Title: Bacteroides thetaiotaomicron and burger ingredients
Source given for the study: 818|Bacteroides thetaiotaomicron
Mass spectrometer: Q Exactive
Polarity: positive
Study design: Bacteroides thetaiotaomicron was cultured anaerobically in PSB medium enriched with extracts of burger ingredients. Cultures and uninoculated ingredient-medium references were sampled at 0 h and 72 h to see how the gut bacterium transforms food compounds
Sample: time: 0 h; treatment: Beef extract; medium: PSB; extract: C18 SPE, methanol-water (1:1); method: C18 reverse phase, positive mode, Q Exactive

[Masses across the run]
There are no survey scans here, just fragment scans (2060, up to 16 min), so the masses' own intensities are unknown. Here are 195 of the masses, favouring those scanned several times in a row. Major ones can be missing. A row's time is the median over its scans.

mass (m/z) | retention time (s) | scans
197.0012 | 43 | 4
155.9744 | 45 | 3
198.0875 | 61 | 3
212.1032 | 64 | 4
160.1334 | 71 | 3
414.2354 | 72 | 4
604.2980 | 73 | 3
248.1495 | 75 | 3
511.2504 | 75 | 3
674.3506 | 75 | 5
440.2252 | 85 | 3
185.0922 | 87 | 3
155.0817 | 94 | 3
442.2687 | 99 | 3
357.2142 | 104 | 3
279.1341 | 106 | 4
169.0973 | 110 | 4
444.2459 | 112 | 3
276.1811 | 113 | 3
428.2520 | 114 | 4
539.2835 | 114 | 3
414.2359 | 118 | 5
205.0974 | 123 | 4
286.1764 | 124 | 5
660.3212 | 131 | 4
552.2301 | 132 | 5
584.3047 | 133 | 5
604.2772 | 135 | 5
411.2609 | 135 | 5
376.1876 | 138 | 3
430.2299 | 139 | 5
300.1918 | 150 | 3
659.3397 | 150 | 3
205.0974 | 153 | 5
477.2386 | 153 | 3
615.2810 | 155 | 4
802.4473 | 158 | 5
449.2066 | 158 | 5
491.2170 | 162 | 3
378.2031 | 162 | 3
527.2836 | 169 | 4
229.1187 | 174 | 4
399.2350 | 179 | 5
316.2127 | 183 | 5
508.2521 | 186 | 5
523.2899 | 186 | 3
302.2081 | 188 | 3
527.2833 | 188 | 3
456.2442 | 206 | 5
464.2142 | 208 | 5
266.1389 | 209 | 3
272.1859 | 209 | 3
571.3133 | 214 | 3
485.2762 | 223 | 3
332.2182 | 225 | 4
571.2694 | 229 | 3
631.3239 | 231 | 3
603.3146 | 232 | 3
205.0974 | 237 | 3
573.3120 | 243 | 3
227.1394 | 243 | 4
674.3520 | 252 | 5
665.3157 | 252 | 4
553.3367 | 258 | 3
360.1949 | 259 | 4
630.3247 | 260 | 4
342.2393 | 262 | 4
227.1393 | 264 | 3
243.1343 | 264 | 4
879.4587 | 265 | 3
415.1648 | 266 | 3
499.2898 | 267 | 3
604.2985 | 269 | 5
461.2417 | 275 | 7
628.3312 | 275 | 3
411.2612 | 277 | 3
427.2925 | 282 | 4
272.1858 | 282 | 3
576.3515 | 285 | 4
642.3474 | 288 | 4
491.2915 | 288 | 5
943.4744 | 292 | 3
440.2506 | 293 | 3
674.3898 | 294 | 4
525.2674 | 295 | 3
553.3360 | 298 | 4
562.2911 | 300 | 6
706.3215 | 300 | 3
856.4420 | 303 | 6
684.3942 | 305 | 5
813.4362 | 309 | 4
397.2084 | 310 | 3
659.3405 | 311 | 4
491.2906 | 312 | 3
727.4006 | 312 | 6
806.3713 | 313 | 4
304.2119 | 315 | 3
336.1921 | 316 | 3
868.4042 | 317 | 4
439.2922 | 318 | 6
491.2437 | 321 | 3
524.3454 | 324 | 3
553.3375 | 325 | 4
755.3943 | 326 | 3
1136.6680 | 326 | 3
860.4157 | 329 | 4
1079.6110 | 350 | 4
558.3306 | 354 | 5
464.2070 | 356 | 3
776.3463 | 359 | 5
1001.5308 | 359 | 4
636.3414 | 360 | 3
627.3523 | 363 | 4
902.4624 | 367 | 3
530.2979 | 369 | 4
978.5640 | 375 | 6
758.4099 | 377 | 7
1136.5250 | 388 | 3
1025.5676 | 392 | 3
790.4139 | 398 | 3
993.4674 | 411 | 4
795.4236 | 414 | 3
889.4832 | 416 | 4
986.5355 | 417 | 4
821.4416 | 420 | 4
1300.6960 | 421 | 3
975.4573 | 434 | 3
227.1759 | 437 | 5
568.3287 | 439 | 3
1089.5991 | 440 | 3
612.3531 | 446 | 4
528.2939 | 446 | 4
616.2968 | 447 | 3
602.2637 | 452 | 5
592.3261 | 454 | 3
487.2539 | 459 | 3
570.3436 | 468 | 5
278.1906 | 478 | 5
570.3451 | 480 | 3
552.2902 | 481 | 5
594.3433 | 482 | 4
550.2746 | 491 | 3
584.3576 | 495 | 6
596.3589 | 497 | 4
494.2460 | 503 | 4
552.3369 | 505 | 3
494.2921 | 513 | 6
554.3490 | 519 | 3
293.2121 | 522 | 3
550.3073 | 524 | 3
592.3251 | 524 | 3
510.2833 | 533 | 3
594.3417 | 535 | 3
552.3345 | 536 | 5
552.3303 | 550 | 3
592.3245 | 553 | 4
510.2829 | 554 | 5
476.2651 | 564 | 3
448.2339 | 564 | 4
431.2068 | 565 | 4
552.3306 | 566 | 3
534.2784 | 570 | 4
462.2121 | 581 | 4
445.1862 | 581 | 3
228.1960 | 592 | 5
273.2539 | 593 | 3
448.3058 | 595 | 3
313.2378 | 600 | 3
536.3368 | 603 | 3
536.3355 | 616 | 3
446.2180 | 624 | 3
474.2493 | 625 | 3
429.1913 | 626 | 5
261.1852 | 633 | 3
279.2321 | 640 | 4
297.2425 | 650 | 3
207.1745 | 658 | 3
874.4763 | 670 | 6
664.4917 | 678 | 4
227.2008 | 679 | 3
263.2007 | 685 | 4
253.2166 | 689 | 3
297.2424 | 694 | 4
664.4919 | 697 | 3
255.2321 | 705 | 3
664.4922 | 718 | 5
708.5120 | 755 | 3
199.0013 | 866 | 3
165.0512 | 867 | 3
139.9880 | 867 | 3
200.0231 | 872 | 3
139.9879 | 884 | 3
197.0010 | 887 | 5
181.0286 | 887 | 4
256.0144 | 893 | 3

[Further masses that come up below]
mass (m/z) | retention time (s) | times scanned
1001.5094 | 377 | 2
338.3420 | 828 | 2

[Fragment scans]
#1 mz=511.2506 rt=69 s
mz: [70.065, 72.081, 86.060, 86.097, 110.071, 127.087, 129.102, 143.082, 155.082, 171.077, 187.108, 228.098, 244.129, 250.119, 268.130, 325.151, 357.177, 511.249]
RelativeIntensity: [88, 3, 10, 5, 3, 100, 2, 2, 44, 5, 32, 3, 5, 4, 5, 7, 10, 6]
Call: Tentatively CC(NC(=O)C1CCCN1C(=O)CNC(=O)C1CC(O)CN1C(=O)C1CCCN1C(=O)CN)C(=O)O or a related isomer (C22H34N6O8, [M+H]+). Class: Polypeptides.
Peaks: 511.249 = precursor | 357.177 = C15H25N4O6+ | 325.151 = C14H21N4O5+ | 268.130 = C12H18N3O4+ | 250.119 = C12H16N3O3+ | 244.129 = C10H18N3O4+ | 187.108 = C8H15N2O3+ | 171.077 = C7H11N2O3+ | 155.082 = C7H11N2O2+ | 127.087 = C6H11N2O+ | 86.097 = C5H12N+ | 86.060 = C4H8NO+ | 70.065 = C4H8N+

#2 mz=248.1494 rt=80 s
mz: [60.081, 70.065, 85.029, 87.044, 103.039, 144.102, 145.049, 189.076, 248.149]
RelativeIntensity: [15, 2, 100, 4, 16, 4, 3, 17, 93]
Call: C11H21NO5, seen as [M+H]+: CAR 4:0;O.
Peaks: 248.149 = precursor | 189.076 = C8H13O5+ (loss of C3H9N) | 144.102 = C7H14NO2+ | 103.039 = C4H7O3+ | 85.029 = C4H5O2+ | 60.081 = C3H10N+

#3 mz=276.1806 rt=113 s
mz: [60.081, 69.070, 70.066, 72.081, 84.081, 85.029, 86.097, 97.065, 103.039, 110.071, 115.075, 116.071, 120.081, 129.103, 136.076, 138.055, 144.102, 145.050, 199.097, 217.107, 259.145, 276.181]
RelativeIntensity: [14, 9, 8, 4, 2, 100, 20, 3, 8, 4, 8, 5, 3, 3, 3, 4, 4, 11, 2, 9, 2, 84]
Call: [M+H]+ of CAR 6:0;O, C13H25NO5 (rule-based lipid annotation).
Peaks: 276.181 = precursor | 217.107 = C10H17O5+ (loss of C3H9N) | 145.050 = C6H9O4+ | 138.055 = C7H8NO2+ | 116.071 = C5H10NO2+ | 115.075 = C6H11O2+ | 103.039 = C4H7O3+ | 86.097 = C5H12N+ | 85.029 = C4H5O2+ | 72.081 = C4H10N+ | 70.066 = C4H8N+ | 69.070 = C5H9+ | 60.081 = C3H10N+

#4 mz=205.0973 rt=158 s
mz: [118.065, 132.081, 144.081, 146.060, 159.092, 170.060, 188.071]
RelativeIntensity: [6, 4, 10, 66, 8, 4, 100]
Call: Level 2: Tryptophan | C11H12N2O2 | [M+H]+ | NC(Cc1c[nH]c2ccccc12)C(=O)O The isomer O=C(O)CNCc1c[nH]c2ccccc12 fits about as well.
Peaks: 188.071 = C11H10NO2+ (loss of NH3) | 170.060 = C11H8NO+ (loss of H2O + NH3) | 159.092 = C10H11N2+ (loss of CH2O2) | 146.060 = C9H8NO+ (loss of C2H5NO) | 144.081 = C10H10N+ (loss of CH3NO2) | 132.081 = C9H10N+ (loss of C2H3NO2) | 118.065 = C8H8N+ (loss of C3H5NO2)

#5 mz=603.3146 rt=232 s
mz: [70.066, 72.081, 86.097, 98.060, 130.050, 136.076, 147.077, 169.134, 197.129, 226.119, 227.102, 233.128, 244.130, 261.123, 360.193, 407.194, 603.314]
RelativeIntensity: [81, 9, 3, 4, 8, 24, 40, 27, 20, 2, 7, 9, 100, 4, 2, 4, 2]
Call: [M+H]+ of C29H42N6O8; probably CC(C)C(N)C(=O)N1CCCC1C(=O)NC(Cc1ccc(O)cc1)C(=O)N1CCCC1C(=O)NC(CCC(N)=O)C(=O)O or a near isomer.
Peaks: 603.314 = precursor | 261.123 = C14H17N2O3+ | 244.130 = C10H18N3O4+ | 233.128 = C13H17N2O2+ | 227.102 = C10H15N2O4+ | 197.129 = C10H17N2O2+ | 169.134 = C9H17N2O+ | 147.077 = C5H11N2O3+ | 136.076 = C8H10NO+ | 130.050 = C5H8NO3+ | 72.081 = C4H10N+ | 70.066 = C4H8N+

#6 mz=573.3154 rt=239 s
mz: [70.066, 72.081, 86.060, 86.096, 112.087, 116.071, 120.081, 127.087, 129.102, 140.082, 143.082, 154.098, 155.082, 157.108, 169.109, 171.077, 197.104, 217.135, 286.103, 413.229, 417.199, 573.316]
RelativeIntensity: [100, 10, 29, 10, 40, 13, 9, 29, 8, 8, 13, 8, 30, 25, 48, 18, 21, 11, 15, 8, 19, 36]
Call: Tentatively NC(N)=NCCCC(N)C(=O)NCC(=O)N1CCCC1C(=O)NC(Cc1ccccc1)C(=O)N1CCCC1C(=O)O or a related isomer (C27H40N8O6, [M+H]+).
Ranked candidates for C27H40N8O6 [M+H]+: 0.42 NC(N)=NCCCC(N)C(=O)NCC(=O)N1CCCC1C(=O)NC(Cc1ccccc1)C(=O)N1CCCC1C(=O)O | 0.58 not listed
Peaks: 573.316 = precursor | 417.199 = C18H25N8O4+ | 413.229 = C21H29N6O3+ | 286.103 = C11H16N3O6+ | 217.135 = C13H17N2O+ | 197.104 = C8H13N4O2+ | 171.077 = C7H11N2O3+ | 169.109 = C7H13N4O+ | 157.108 = C6H13N4O+ | 155.082 = C7H11N2O2+ | 154.098 = C7H12N3O+ | 143.082 = C6H11N2O2+ | 140.082 = C6H10N3O+ | 129.102 = C6H13N2O+ | 127.087 = C6H11N2O+ | 120.081 = C8H10N+ | 116.071 = C5H10NO2+ | 112.087 = C5H10N3+ | 86.096 = C5H12N+ | 86.060 = C4H8NO+ | 72.081 = C4H10N+ | 70.066 = C4H8N+

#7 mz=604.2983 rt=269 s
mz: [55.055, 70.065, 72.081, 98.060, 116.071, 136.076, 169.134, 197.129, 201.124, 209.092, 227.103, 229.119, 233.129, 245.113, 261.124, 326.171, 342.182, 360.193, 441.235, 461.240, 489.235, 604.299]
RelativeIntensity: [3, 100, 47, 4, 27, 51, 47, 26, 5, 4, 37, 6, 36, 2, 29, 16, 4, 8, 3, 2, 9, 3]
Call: Tentatively beta-casochemotide-1, CC(C)C(NC(=O)C1CCCN1C(=O)C(N)Cc1ccc(O)cc1)C(=O)NC(CCC(=O)O)C(=O)N1CCCC1C(=O)O or a related isomer (C29H41N5O9, [M+H]+).
Ranked candidates for C29H41N5O9 [M+H]+: 0.50 beta-casochemotide-1, CC(C)C(NC(=O)C1CCCN1C(=O)C(N)Cc1ccc(O)cc1)C(=O)NC(CCC(=O)O)C(=O)N1CCCC1C(=O)O | 0.50 not listed
Peaks: 604.299 = precursor | 489.235 = C24H33N4O7+ | 360.193 = C19H26N3O4+ | 342.182 = C19H24N3O3+ | 326.171 = C15H24N3O5+ | 261.124 = C14H17N2O3+ | 233.129 = C13H17N2O2+ | 229.119 = C10H17N2O4+ | 227.103 = C10H15N2O4+ | 209.092 = C10H13N2O3+ | 201.124 = C9H17N2O3+ | 197.129 = C10H17N2O2+ | 169.134 = C9H17N2O+ | 136.076 = C8H10NO+ | 116.071 = C5H10NO2+ | 72.081 = C4H10N+ | 70.065 = C4H8N+

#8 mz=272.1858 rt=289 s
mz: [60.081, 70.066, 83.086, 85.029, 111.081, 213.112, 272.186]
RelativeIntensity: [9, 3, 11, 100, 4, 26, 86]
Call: Level 3: CAR 7:1 | C14H25NO4 | [M+H]+. The chain is known only by its carbons and double bonds.
Peaks: 272.186 = precursor | 213.112 = C11H17O4+ (loss of C3H9N) | 111.081 = C7H11O+ | 85.029 = C4H5O2+ | 83.086 = C6H11+ | 60.081 = C3H10N+

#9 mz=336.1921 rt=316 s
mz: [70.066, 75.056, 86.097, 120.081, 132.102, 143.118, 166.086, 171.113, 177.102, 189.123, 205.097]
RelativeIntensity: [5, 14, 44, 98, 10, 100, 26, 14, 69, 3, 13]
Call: Tentatively Gly-Leu-Phe, CC(C)CC(NC(=O)CN)C(=O)NC(Cc1ccccc1)C(=O)O or a related isomer (C17H25N3O4, [M+H]+).
Ranked candidates for C17H25N3O4 [M+H]+: 0.29 Gly-Leu-Phe, CC(C)CC(NC(=O)CN)C(=O)NC(Cc1ccccc1)C(=O)O | 0.05 Gly-Phe-Leu, CC(C)CC(NC(=O)C(Cc1ccccc1)NC(=O)CN)C(=O)O | 0.05 Gly-Phe-Ile, CCC(C)C(NC(=O)C(Cc1ccccc1)NC(=O)CN)C(=O)O | 0.05 Gly-Ile-Phe, CCC(C)C(NC(=O)CN)C(=O)NC(Cc1ccccc1)C(=O)O | 0.56 not listed
Peaks: 205.097 = C11H13N2O2+ | 177.102 = C10H13N2O+ | 171.113 = C8H15N2O2+ | 166.086 = C9H12NO2+ | 143.118 = C7H15N2O+ | 132.102 = C6H14NO2+ | 120.081 = C8H10N+ | 86.097 = C5H12N+ | 75.056 = C2H7N2O+ | 70.066 = C4H8N+

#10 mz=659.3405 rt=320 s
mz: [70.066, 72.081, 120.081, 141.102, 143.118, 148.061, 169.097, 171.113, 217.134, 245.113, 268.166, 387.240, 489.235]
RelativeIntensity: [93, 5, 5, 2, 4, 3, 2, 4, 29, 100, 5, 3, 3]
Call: [M+H]+ of C32H46N6O9; probably CC(NC(=O)C(N)C(C)C)C(=O)N1CCCC1C(=O)NC(Cc1ccccc1)C(=O)N1CCCC1C(=O)NC(CCC(=O)O)C(=O)O or a near isomer.
Peaks: 268.166 = C13H22N3O3+ | 245.113 = C10H17N2O5+ | 217.134 = C13H17N2O+ | 171.113 = C8H15N2O2+ | 120.081 = C8H10N+ | 72.081 = C4H10N+ | 70.066 = C4H8N+

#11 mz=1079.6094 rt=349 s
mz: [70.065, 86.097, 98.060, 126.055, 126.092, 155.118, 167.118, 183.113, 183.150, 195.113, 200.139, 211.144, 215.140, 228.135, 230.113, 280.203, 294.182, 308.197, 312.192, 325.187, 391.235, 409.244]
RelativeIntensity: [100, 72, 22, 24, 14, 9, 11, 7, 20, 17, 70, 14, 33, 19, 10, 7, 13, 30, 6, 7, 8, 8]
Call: Tentatively CCC(C)C(NC(=O)C(N)CC(N)=O)C(=O)N1CCCC1C(=O)N1CCCC1C(=O)NC(CC(C)C)C(=O)NC(C(=O)NC(CCC(N)=O)C(=O)NC(C(=O)N1CCCC1C(=O)NC(C(=O)O)C(C)C)C(C)O)C(C)O or a related isomer (C49H82N12O15, [M+H]+).
Ranked candidates for C49H82N12O15 [M+H]+: 0.25 CCC(C)C(NC(=O)C(N)CC(N)=O)C(=O)N1CCCC1C(=O)N1CCCC1C(=O)NC(CC(C)C)C(=O)NC(C(=O)NC(CCC(N)=O)C(=O)NC(C(=O)N1CCCC1C(=O)NC(C(=O)O)C(C)C)C(C)O)C(C)O | 0.75 not listed
Peaks: 308.197 = C16H26N3O3+ | 294.182 = C15H24N3O3+ | 280.203 = C15H26N3O2+ | 230.113 = C9H16N3O4+ | 228.135 = C10H18N3O3+ | 215.140 = C10H19N2O3+ | 211.144 = C11H19N2O2+ | 200.139 = C9H18N3O2+ | 195.113 = C10H15N2O2+ | 183.150 = C10H19N2O+ | 183.113 = C9H15N2O2+ | 167.118 = C9H15N2O+ | 155.118 = C8H15N2O+ | 126.092 = C7H12NO+ | 126.055 = C6H8NO2+ | 98.060 = C5H8NO+ | 86.097 = C5H12N+ | 70.065 = C4H8N+

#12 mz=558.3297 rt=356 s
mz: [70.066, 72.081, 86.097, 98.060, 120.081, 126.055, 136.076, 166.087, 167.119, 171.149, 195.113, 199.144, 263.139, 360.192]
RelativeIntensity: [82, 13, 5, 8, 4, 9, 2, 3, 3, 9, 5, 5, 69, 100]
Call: [M+H]+ of C29H43N5O6; probably CC(C)C(N)C(=O)NC(C(=O)N1CCCC1C(=O)N1CCCC1C(=O)NC(Cc1ccccc1)C(=O)O)C(C)C or a near isomer.
Peaks: 360.192 = C19H26N3O4+ | 263.139 = C14H19N2O3+ | 199.144 = C10H19N2O2+ | 195.113 = C10H15N2O2+ | 171.149 = C9H19N2O+ | 126.055 = C6H8NO2+ | 98.060 = C5H8NO+ | 86.097 = C5H12N+ | 72.081 = C4H10N+ | 70.066 = C4H8N+

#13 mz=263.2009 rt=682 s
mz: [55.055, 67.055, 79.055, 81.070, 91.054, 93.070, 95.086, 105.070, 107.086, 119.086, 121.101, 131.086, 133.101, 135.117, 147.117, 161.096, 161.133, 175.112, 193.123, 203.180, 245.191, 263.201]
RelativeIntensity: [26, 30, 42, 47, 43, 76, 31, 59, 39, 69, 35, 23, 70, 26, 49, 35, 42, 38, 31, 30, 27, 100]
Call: A weak lead: FA 17:3;O, C17H28O3, [M+H-H2O]+.
Peaks: 263.201 = precursor | 245.191 = C17H25O+ (loss of H2O) | 203.180 = C15H23+ (loss of C2H4O2) | 193.123 = C12H17O2+ (loss of C5H10) | 175.112 = C12H15O+ (loss of C5H12O) | 161.133 = C12H17+ | 161.096 = C11H13O+ | 147.117 = C11H15+ | 135.117 = C10H15+ | 133.101 = C10H13+ | 131.086 = C10H11+ | 121.101 = C9H13+ | 119.086 = C9H11+ | 107.086 = C8H11+ | 105.070 = C8H9+ | 95.086 = C7H11+ | 93.070 = C7H9+ | 91.054 = C7H7+ | 81.070 = C6H9+ | 79.055 = C6H7+ | 67.055 = C5H7+ | 55.055 = C4H7+

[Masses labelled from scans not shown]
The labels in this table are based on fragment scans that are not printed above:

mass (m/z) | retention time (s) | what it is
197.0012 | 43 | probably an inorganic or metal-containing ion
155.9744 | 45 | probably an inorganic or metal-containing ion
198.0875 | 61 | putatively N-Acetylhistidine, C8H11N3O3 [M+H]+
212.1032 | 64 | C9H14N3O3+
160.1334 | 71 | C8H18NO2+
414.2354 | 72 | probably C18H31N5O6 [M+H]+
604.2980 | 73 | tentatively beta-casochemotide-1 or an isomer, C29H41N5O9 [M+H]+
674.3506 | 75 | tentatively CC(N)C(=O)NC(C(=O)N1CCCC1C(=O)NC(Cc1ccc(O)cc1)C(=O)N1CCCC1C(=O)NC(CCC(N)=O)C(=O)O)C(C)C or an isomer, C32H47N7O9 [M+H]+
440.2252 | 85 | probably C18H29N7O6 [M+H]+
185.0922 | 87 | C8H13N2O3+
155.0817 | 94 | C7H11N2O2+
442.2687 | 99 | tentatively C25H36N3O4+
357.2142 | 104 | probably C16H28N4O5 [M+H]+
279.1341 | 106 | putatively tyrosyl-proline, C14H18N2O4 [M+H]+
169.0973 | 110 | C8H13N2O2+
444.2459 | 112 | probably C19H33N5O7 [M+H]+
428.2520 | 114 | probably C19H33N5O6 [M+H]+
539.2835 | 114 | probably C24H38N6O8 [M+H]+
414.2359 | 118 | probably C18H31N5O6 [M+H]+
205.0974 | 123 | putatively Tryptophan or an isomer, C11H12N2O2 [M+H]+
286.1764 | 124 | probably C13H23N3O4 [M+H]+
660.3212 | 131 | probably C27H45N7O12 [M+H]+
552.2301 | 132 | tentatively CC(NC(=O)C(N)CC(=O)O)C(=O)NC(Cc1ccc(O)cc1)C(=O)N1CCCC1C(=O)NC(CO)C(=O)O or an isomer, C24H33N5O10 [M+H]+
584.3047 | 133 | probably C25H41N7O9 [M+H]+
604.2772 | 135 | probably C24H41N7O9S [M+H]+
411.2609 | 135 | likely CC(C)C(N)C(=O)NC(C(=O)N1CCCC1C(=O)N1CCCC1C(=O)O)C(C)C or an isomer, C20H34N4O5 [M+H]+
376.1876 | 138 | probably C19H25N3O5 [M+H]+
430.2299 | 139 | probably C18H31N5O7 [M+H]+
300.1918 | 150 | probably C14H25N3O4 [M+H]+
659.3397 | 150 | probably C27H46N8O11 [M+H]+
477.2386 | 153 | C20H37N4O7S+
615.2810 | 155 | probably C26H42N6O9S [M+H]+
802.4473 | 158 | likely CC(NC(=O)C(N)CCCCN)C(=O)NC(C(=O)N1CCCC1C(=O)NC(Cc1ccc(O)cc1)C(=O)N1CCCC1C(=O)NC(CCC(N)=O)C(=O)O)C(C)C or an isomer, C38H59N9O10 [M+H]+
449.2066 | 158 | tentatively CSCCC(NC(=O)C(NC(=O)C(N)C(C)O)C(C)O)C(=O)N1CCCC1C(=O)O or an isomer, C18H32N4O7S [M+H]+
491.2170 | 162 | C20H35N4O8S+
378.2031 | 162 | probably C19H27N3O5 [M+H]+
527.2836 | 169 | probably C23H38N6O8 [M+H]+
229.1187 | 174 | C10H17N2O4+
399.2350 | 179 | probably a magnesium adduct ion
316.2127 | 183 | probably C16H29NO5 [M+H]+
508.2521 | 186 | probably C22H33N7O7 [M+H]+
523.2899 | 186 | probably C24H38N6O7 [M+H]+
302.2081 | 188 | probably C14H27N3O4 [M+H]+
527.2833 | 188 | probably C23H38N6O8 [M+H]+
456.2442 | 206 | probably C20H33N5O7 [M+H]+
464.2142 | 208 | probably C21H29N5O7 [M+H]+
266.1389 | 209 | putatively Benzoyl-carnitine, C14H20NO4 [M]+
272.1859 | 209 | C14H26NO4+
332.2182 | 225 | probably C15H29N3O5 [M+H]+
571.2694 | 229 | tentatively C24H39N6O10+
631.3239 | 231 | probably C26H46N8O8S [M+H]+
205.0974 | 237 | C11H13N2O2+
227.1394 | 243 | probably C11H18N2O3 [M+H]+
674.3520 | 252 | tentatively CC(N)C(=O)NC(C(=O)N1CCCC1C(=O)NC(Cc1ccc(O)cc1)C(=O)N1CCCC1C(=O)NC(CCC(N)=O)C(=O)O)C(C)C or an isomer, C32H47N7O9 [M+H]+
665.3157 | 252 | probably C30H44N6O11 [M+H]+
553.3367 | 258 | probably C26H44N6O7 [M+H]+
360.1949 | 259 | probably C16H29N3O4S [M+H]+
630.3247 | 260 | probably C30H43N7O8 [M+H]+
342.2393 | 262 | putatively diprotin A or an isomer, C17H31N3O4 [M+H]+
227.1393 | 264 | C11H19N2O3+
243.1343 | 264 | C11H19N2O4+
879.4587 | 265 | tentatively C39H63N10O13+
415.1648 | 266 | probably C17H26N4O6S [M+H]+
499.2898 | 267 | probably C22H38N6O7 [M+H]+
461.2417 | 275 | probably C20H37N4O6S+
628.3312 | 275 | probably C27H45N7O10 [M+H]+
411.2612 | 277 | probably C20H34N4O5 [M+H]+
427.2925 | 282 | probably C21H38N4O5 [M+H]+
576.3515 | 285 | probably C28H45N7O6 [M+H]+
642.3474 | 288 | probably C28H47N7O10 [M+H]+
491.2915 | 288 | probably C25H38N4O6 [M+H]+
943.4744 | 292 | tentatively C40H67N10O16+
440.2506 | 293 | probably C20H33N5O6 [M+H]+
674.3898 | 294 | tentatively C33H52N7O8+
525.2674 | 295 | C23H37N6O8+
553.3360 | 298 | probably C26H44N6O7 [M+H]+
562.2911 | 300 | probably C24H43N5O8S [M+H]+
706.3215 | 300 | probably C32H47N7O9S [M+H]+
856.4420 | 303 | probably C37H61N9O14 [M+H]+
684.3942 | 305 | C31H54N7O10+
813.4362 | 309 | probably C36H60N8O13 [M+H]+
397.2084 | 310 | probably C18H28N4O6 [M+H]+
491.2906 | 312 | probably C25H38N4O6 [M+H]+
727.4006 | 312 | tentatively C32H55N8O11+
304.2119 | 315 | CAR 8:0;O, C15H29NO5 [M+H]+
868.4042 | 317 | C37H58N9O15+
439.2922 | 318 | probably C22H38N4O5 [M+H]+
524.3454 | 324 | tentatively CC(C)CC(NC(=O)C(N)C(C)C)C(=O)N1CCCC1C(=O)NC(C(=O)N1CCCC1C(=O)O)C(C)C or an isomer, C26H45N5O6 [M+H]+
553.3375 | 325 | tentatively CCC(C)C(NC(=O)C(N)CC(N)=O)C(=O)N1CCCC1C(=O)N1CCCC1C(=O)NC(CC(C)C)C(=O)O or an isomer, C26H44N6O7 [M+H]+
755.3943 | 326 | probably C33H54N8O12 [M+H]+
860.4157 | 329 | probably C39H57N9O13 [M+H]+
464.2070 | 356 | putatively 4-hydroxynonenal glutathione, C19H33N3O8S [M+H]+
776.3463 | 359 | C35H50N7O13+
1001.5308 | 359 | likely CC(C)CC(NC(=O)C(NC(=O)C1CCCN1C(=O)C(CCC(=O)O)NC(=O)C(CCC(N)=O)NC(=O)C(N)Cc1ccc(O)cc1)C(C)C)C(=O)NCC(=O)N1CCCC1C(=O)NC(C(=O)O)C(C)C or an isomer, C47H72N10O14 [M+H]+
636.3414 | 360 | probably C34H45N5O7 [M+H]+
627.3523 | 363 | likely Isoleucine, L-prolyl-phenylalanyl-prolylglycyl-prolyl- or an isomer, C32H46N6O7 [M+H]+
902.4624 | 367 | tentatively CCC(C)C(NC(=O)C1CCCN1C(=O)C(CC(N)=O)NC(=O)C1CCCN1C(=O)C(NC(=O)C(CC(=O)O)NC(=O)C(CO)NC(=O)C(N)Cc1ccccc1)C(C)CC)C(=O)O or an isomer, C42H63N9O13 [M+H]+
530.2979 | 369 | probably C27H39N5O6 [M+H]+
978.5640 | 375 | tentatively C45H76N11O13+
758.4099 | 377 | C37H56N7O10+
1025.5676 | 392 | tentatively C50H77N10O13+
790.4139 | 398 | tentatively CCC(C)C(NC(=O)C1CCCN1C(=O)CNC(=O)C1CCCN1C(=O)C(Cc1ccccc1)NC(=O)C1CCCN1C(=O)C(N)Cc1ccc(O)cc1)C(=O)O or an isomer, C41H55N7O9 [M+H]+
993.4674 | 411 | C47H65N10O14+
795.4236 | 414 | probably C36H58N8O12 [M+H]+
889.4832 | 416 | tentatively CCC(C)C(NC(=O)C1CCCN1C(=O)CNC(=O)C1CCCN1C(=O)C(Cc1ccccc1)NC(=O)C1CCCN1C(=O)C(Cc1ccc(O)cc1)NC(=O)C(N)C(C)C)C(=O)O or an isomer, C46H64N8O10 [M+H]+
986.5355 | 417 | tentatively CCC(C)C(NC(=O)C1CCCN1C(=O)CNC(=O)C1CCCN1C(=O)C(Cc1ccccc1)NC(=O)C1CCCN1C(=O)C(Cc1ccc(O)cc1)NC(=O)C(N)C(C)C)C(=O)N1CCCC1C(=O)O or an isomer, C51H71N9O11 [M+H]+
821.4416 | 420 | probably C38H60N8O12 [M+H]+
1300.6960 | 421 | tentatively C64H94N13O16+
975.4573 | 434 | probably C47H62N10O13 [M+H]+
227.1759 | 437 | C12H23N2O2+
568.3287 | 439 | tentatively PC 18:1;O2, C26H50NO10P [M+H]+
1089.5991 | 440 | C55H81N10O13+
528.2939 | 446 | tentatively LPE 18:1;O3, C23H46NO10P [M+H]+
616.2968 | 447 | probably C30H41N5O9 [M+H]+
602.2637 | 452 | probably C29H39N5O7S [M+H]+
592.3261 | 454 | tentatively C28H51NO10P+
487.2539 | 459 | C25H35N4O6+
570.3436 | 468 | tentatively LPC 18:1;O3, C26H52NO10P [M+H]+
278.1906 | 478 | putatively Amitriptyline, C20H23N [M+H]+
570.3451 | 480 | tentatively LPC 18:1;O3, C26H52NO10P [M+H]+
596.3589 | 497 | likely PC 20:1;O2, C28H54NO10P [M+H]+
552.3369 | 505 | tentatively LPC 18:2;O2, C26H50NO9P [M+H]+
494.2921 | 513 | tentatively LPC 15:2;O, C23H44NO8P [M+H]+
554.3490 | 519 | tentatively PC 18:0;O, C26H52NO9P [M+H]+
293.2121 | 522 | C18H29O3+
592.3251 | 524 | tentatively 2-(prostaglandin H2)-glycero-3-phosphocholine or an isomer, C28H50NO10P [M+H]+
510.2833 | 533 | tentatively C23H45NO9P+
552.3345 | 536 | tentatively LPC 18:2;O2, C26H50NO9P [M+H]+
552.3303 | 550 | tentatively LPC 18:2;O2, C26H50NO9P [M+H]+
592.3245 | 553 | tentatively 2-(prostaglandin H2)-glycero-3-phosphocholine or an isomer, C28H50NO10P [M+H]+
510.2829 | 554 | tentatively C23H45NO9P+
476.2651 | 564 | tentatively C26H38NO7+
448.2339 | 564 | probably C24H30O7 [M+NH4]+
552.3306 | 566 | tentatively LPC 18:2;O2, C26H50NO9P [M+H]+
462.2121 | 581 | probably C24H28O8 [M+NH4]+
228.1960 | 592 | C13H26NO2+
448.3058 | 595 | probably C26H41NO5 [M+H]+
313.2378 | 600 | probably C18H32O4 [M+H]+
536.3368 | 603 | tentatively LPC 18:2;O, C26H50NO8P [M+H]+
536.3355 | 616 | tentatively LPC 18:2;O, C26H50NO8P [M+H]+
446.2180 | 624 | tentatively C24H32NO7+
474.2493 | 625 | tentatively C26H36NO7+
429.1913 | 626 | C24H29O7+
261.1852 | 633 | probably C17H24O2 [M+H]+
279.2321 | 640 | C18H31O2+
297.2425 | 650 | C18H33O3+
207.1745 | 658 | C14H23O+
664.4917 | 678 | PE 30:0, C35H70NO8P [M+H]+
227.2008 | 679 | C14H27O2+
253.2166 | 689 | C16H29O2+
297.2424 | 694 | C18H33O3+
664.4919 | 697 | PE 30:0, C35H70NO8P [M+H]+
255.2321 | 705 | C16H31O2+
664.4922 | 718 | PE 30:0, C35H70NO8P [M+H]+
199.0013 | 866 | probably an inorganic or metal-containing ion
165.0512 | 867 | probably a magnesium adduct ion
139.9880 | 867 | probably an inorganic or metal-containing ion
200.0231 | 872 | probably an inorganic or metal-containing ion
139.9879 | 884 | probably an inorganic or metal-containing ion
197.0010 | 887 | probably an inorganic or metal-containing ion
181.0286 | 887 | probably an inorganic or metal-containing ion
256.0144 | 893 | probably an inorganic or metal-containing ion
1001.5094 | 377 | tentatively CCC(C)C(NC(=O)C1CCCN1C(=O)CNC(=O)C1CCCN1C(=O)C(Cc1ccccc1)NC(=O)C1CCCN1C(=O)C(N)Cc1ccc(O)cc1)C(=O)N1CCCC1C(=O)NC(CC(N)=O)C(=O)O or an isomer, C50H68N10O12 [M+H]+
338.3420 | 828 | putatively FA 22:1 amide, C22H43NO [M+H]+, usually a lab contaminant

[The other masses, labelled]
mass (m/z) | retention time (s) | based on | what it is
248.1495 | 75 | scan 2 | putatively CAR 4:0;O, C11H21NO5 [M+H]+
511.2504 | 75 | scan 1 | tentatively CC(NC(=O)C1CCCN1C(=O)CNC(=O)C1CC(O)CN1C(=O)C1CCCN1C(=O)CN)C(=O)O or an isomer, C22H34N6O8 [M+H]+
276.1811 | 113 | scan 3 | CAR 6:0;O, C13H25NO5 [M+H]+
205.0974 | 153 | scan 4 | putatively Tryptophan or an isomer, C11H12N2O2 [M+H]+
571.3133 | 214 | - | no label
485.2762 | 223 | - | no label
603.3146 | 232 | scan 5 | likely CC(C)C(N)C(=O)N1CCCC1C(=O)NC(Cc1ccc(O)cc1)C(=O)N1CCCC1C(=O)NC(CCC(N)=O)C(=O)O or an isomer, C29H42N6O8 [M+H]+
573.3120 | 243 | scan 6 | tentatively NC(N)=NCCCC(N)C(=O)NCC(=O)N1CCCC1C(=O)NC(Cc1ccccc1)C(=O)N1CCCC1C(=O)O or an isomer, C27H40N8O6 [M+H]+
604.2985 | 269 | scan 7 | tentatively beta-casochemotide-1 or an isomer, C29H41N5O9 [M+H]+
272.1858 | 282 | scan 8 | CAR 7:1, C14H25NO4 [M+H]+
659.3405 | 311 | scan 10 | likely CC(NC(=O)C(N)C(C)C)C(=O)N1CCCC1C(=O)NC(Cc1ccccc1)C(=O)N1CCCC1C(=O)NC(CCC(=O)O)C(=O)O or an isomer, C32H46N6O9 [M+H]+
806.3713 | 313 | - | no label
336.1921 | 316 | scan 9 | tentatively Gly-Leu-Phe or an isomer, C17H25N3O4 [M+H]+
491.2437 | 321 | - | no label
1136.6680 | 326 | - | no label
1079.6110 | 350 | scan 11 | tentatively CCC(C)C(NC(=O)C(N)CC(N)=O)C(=O)N1CCCC1C(=O)N1CCCC1C(=O)NC(CC(C)C)C(=O)NC(C(=O)NC(CCC(N)=O)C(=O)NC(C(=O)N1CCCC1C(=O)NC(C(=O)O)C(C)C)C(C)O)C(C)O or an isomer, C49H82N12O15 [M+H]+
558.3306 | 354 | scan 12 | likely CC(C)C(N)C(=O)NC(C(=O)N1CCCC1C(=O)N1CCCC1C(=O)NC(Cc1ccccc1)C(=O)O)C(C)C or an isomer, C29H43N5O6 [M+H]+
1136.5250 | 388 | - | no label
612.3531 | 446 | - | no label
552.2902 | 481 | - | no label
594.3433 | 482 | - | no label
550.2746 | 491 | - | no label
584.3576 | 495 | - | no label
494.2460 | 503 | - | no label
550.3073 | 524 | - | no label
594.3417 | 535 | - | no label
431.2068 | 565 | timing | probably [M+H]+ of the molecule that gives 448.2339 (C24H30O7)
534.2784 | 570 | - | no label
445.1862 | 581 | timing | probably [M+H]+ of the molecule that gives 462.2121 (C24H28O8)
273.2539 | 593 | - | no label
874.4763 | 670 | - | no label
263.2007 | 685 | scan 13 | tentatively FA 17:3;O, C17H28O3 [M+H-H2O]+
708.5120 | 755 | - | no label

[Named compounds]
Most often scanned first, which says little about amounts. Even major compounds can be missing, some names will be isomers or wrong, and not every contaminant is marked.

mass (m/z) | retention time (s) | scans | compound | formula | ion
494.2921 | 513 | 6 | tentatively LPC 15:2;O | C23H44NO8P | [M+H]+
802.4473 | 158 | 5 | likely CC(NC(=O)C(N)CCCCN)C(=O)NC(C(=O)N1CCCC1C(=O)NC(Cc1ccc(O)cc1)C(=O)N1CCCC1C(=O)NC(CCC(N)=O)C(=O)O)C(C)C or an isomer | C38H59N9O10 | [M+H]+
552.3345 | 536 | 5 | tentatively LPC 18:2;O2 | C26H50NO9P | [M+H]+
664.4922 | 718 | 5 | PE 30:0 | C35H70NO8P | [M+H]+
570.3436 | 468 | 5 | tentatively LPC 18:1;O3 | C26H52NO10P | [M+H]+
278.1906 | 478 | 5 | putatively Amitriptyline | C20H23N | [M+H]+
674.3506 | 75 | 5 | tentatively CC(N)C(=O)NC(C(=O)N1CCCC1C(=O)NC(Cc1ccc(O)cc1)C(=O)N1CCCC1C(=O)NC(CCC(N)=O)C(=O)O)C(C)C or an isomer | C32H47N7O9 | [M+H]+
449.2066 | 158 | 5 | tentatively CSCCC(NC(=O)C(NC(=O)C(N)C(C)O)C(C)O)C(=O)N1CCCC1C(=O)O or an isomer | C18H32N4O7S | [M+H]+
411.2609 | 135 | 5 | likely CC(C)C(N)C(=O)NC(C(=O)N1CCCC1C(=O)N1CCCC1C(=O)O)C(C)C or an isomer | C20H34N4O5 | [M+H]+
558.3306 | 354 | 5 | likely CC(C)C(N)C(=O)NC(C(=O)N1CCCC1C(=O)N1CCCC1C(=O)NC(Cc1ccccc1)C(=O)O)C(C)C or an isomer | C29H43N5O6 | [M+H]+
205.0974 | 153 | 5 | putatively Tryptophan or an isomer | C11H12N2O2 | [M+H]+
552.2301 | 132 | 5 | tentatively CC(NC(=O)C(N)CC(=O)O)C(=O)NC(Cc1ccc(O)cc1)C(=O)N1CCCC1C(=O)NC(CO)C(=O)O or an isomer | C24H33N5O10 | [M+H]+
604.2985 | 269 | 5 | tentatively beta-casochemotide-1 or an isomer | C29H41N5O9 | [M+H]+
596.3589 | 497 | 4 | likely PC 20:1;O2 | C28H54NO10P | [M+H]+
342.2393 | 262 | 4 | putatively diprotin A or an isomer | C17H31N3O4 | [M+H]+
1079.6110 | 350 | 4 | tentatively CCC(C)C(NC(=O)C(N)CC(N)=O)C(=O)N1CCCC1C(=O)N1CCCC1C(=O)NC(CC(C)C)C(=O)NC(C(=O)NC(CCC(N)=O)C(=O)NC(C(=O)N1CCCC1C(=O)NC(C(=O)O)C(C)C)C(C)O)C(C)O or an isomer | C49H82N12O15 | [M+H]+
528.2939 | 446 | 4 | tentatively LPE 18:1;O3 | C23H46NO10P | [M+H]+
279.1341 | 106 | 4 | putatively tyrosyl-proline | C14H18N2O4 | [M+H]+
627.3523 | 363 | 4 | likely Isoleucine, L-prolyl-phenylalanyl-prolylglycyl-prolyl- or an isomer | C32H46N6O7 | [M+H]+
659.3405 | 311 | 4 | likely CC(NC(=O)C(N)C(C)C)C(=O)N1CCCC1C(=O)NC(Cc1ccccc1)C(=O)N1CCCC1C(=O)NC(CCC(=O)O)C(=O)O or an isomer | C32H46N6O9 | [M+H]+
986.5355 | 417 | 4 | tentatively CCC(C)C(NC(=O)C1CCCN1C(=O)CNC(=O)C1CCCN1C(=O)C(Cc1ccccc1)NC(=O)C1CCCN1C(=O)C(Cc1ccc(O)cc1)NC(=O)C(N)C(C)C)C(=O)N1CCCC1C(=O)O or an isomer | C51H71N9O11 | [M+H]+
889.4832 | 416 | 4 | tentatively CCC(C)C(NC(=O)C1CCCN1C(=O)CNC(=O)C1CCCN1C(=O)C(Cc1ccccc1)NC(=O)C1CCCN1C(=O)C(Cc1ccc(O)cc1)NC(=O)C(N)C(C)C)C(=O)O or an isomer | C46H64N8O10 | [M+H]+
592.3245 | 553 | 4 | tentatively 2-(prostaglandin H2)-glycero-3-phosphocholine or an isomer | C28H50NO10P | [M+H]+
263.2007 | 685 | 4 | tentatively FA 17:3;O | C17H28O3 | [M+H-H2O]+
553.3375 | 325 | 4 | tentatively CCC(C)C(NC(=O)C(N)CC(N)=O)C(=O)N1CCCC1C(=O)N1CCCC1C(=O)NC(CC(C)C)C(=O)O or an isomer | C26H44N6O7 | [M+H]+
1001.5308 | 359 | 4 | likely CC(C)CC(NC(=O)C(NC(=O)C1CCCN1C(=O)C(CCC(=O)O)NC(=O)C(CCC(N)=O)NC(=O)C(N)Cc1ccc(O)cc1)C(C)C)C(=O)NCC(=O)N1CCCC1C(=O)NC(C(=O)O)C(C)C or an isomer | C47H72N10O14 | [M+H]+
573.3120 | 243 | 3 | tentatively NC(N)=NCCCC(N)C(=O)NCC(=O)N1CCCC1C(=O)NC(Cc1ccccc1)C(=O)N1CCCC1C(=O)O or an isomer | C27H40N8O6 | [M+H]+
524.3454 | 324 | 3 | tentatively CC(C)CC(NC(=O)C(N)C(C)C)C(=O)N1CCCC1C(=O)NC(C(=O)N1CCCC1C(=O)O)C(C)C or an isomer | C26H45N5O6 | [M+H]+
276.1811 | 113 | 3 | CAR 6:0;O | C13H25NO5 | [M+H]+
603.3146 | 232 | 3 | likely CC(C)C(N)C(=O)N1CCCC1C(=O)NC(Cc1ccc(O)cc1)C(=O)N1CCCC1C(=O)NC(CCC(N)=O)C(=O)O or an isomer | C29H42N6O8 | [M+H]+
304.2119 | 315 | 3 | CAR 8:0;O | C15H29NO5 | [M+H]+
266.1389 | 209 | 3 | putatively Benzoyl-carnitine | C14H20NO4 | [M]+
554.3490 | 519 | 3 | tentatively PC 18:0;O | C26H52NO9P | [M+H]+
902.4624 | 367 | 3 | tentatively CCC(C)C(NC(=O)C1CCCN1C(=O)C(CC(N)=O)NC(=O)C1CCCN1C(=O)C(NC(=O)C(CC(=O)O)NC(=O)C(CO)NC(=O)C(N)Cc1ccccc1)C(C)CC)C(=O)O or an isomer | C42H63N9O13 | [M+H]+
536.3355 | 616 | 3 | tentatively LPC 18:2;O | C26H50NO8P | [M+H]+
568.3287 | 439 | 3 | tentatively PC 18:1;O2 | C26H50NO10P | [M+H]+
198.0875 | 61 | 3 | putatively N-Acetylhistidine | C8H11N3O3 | [M+H]+
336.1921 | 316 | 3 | tentatively Gly-Leu-Phe or an isomer | C17H25N3O4 | [M+H]+
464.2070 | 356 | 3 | putatively 4-hydroxynonenal glutathione | C19H33N3O8S | [M+H]+
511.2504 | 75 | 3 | tentatively CC(NC(=O)C1CCCN1C(=O)CNC(=O)C1CC(O)CN1C(=O)C1CCCN1C(=O)CN)C(=O)O or an isomer | C22H34N6O8 | [M+H]+
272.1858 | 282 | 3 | CAR 7:1 | C14H25NO4 | [M+H]+
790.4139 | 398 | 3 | tentatively CCC(C)C(NC(=O)C1CCCN1C(=O)CNC(=O)C1CCCN1C(=O)C(Cc1ccccc1)NC(=O)C1CCCN1C(=O)C(N)Cc1ccc(O)cc1)C(=O)O or an isomer | C41H55N7O9 | [M+H]+
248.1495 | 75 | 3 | putatively CAR 4:0;O | C11H21NO5 | [M+H]+
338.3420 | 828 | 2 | putatively FA 22:1 amide, usually a lab contaminant | C22H43NO | [M+H]+
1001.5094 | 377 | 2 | tentatively CCC(C)C(NC(=O)C1CCCN1C(=O)CNC(=O)C1CCCN1C(=O)C(Cc1ccccc1)NC(=O)C1CCCN1C(=O)C(N)Cc1ccc(O)cc1)C(=O)N1CCCC1C(=O)NC(CC(N)=O)C(=O)O or an isomer | C50H68N10O12 | [M+H]+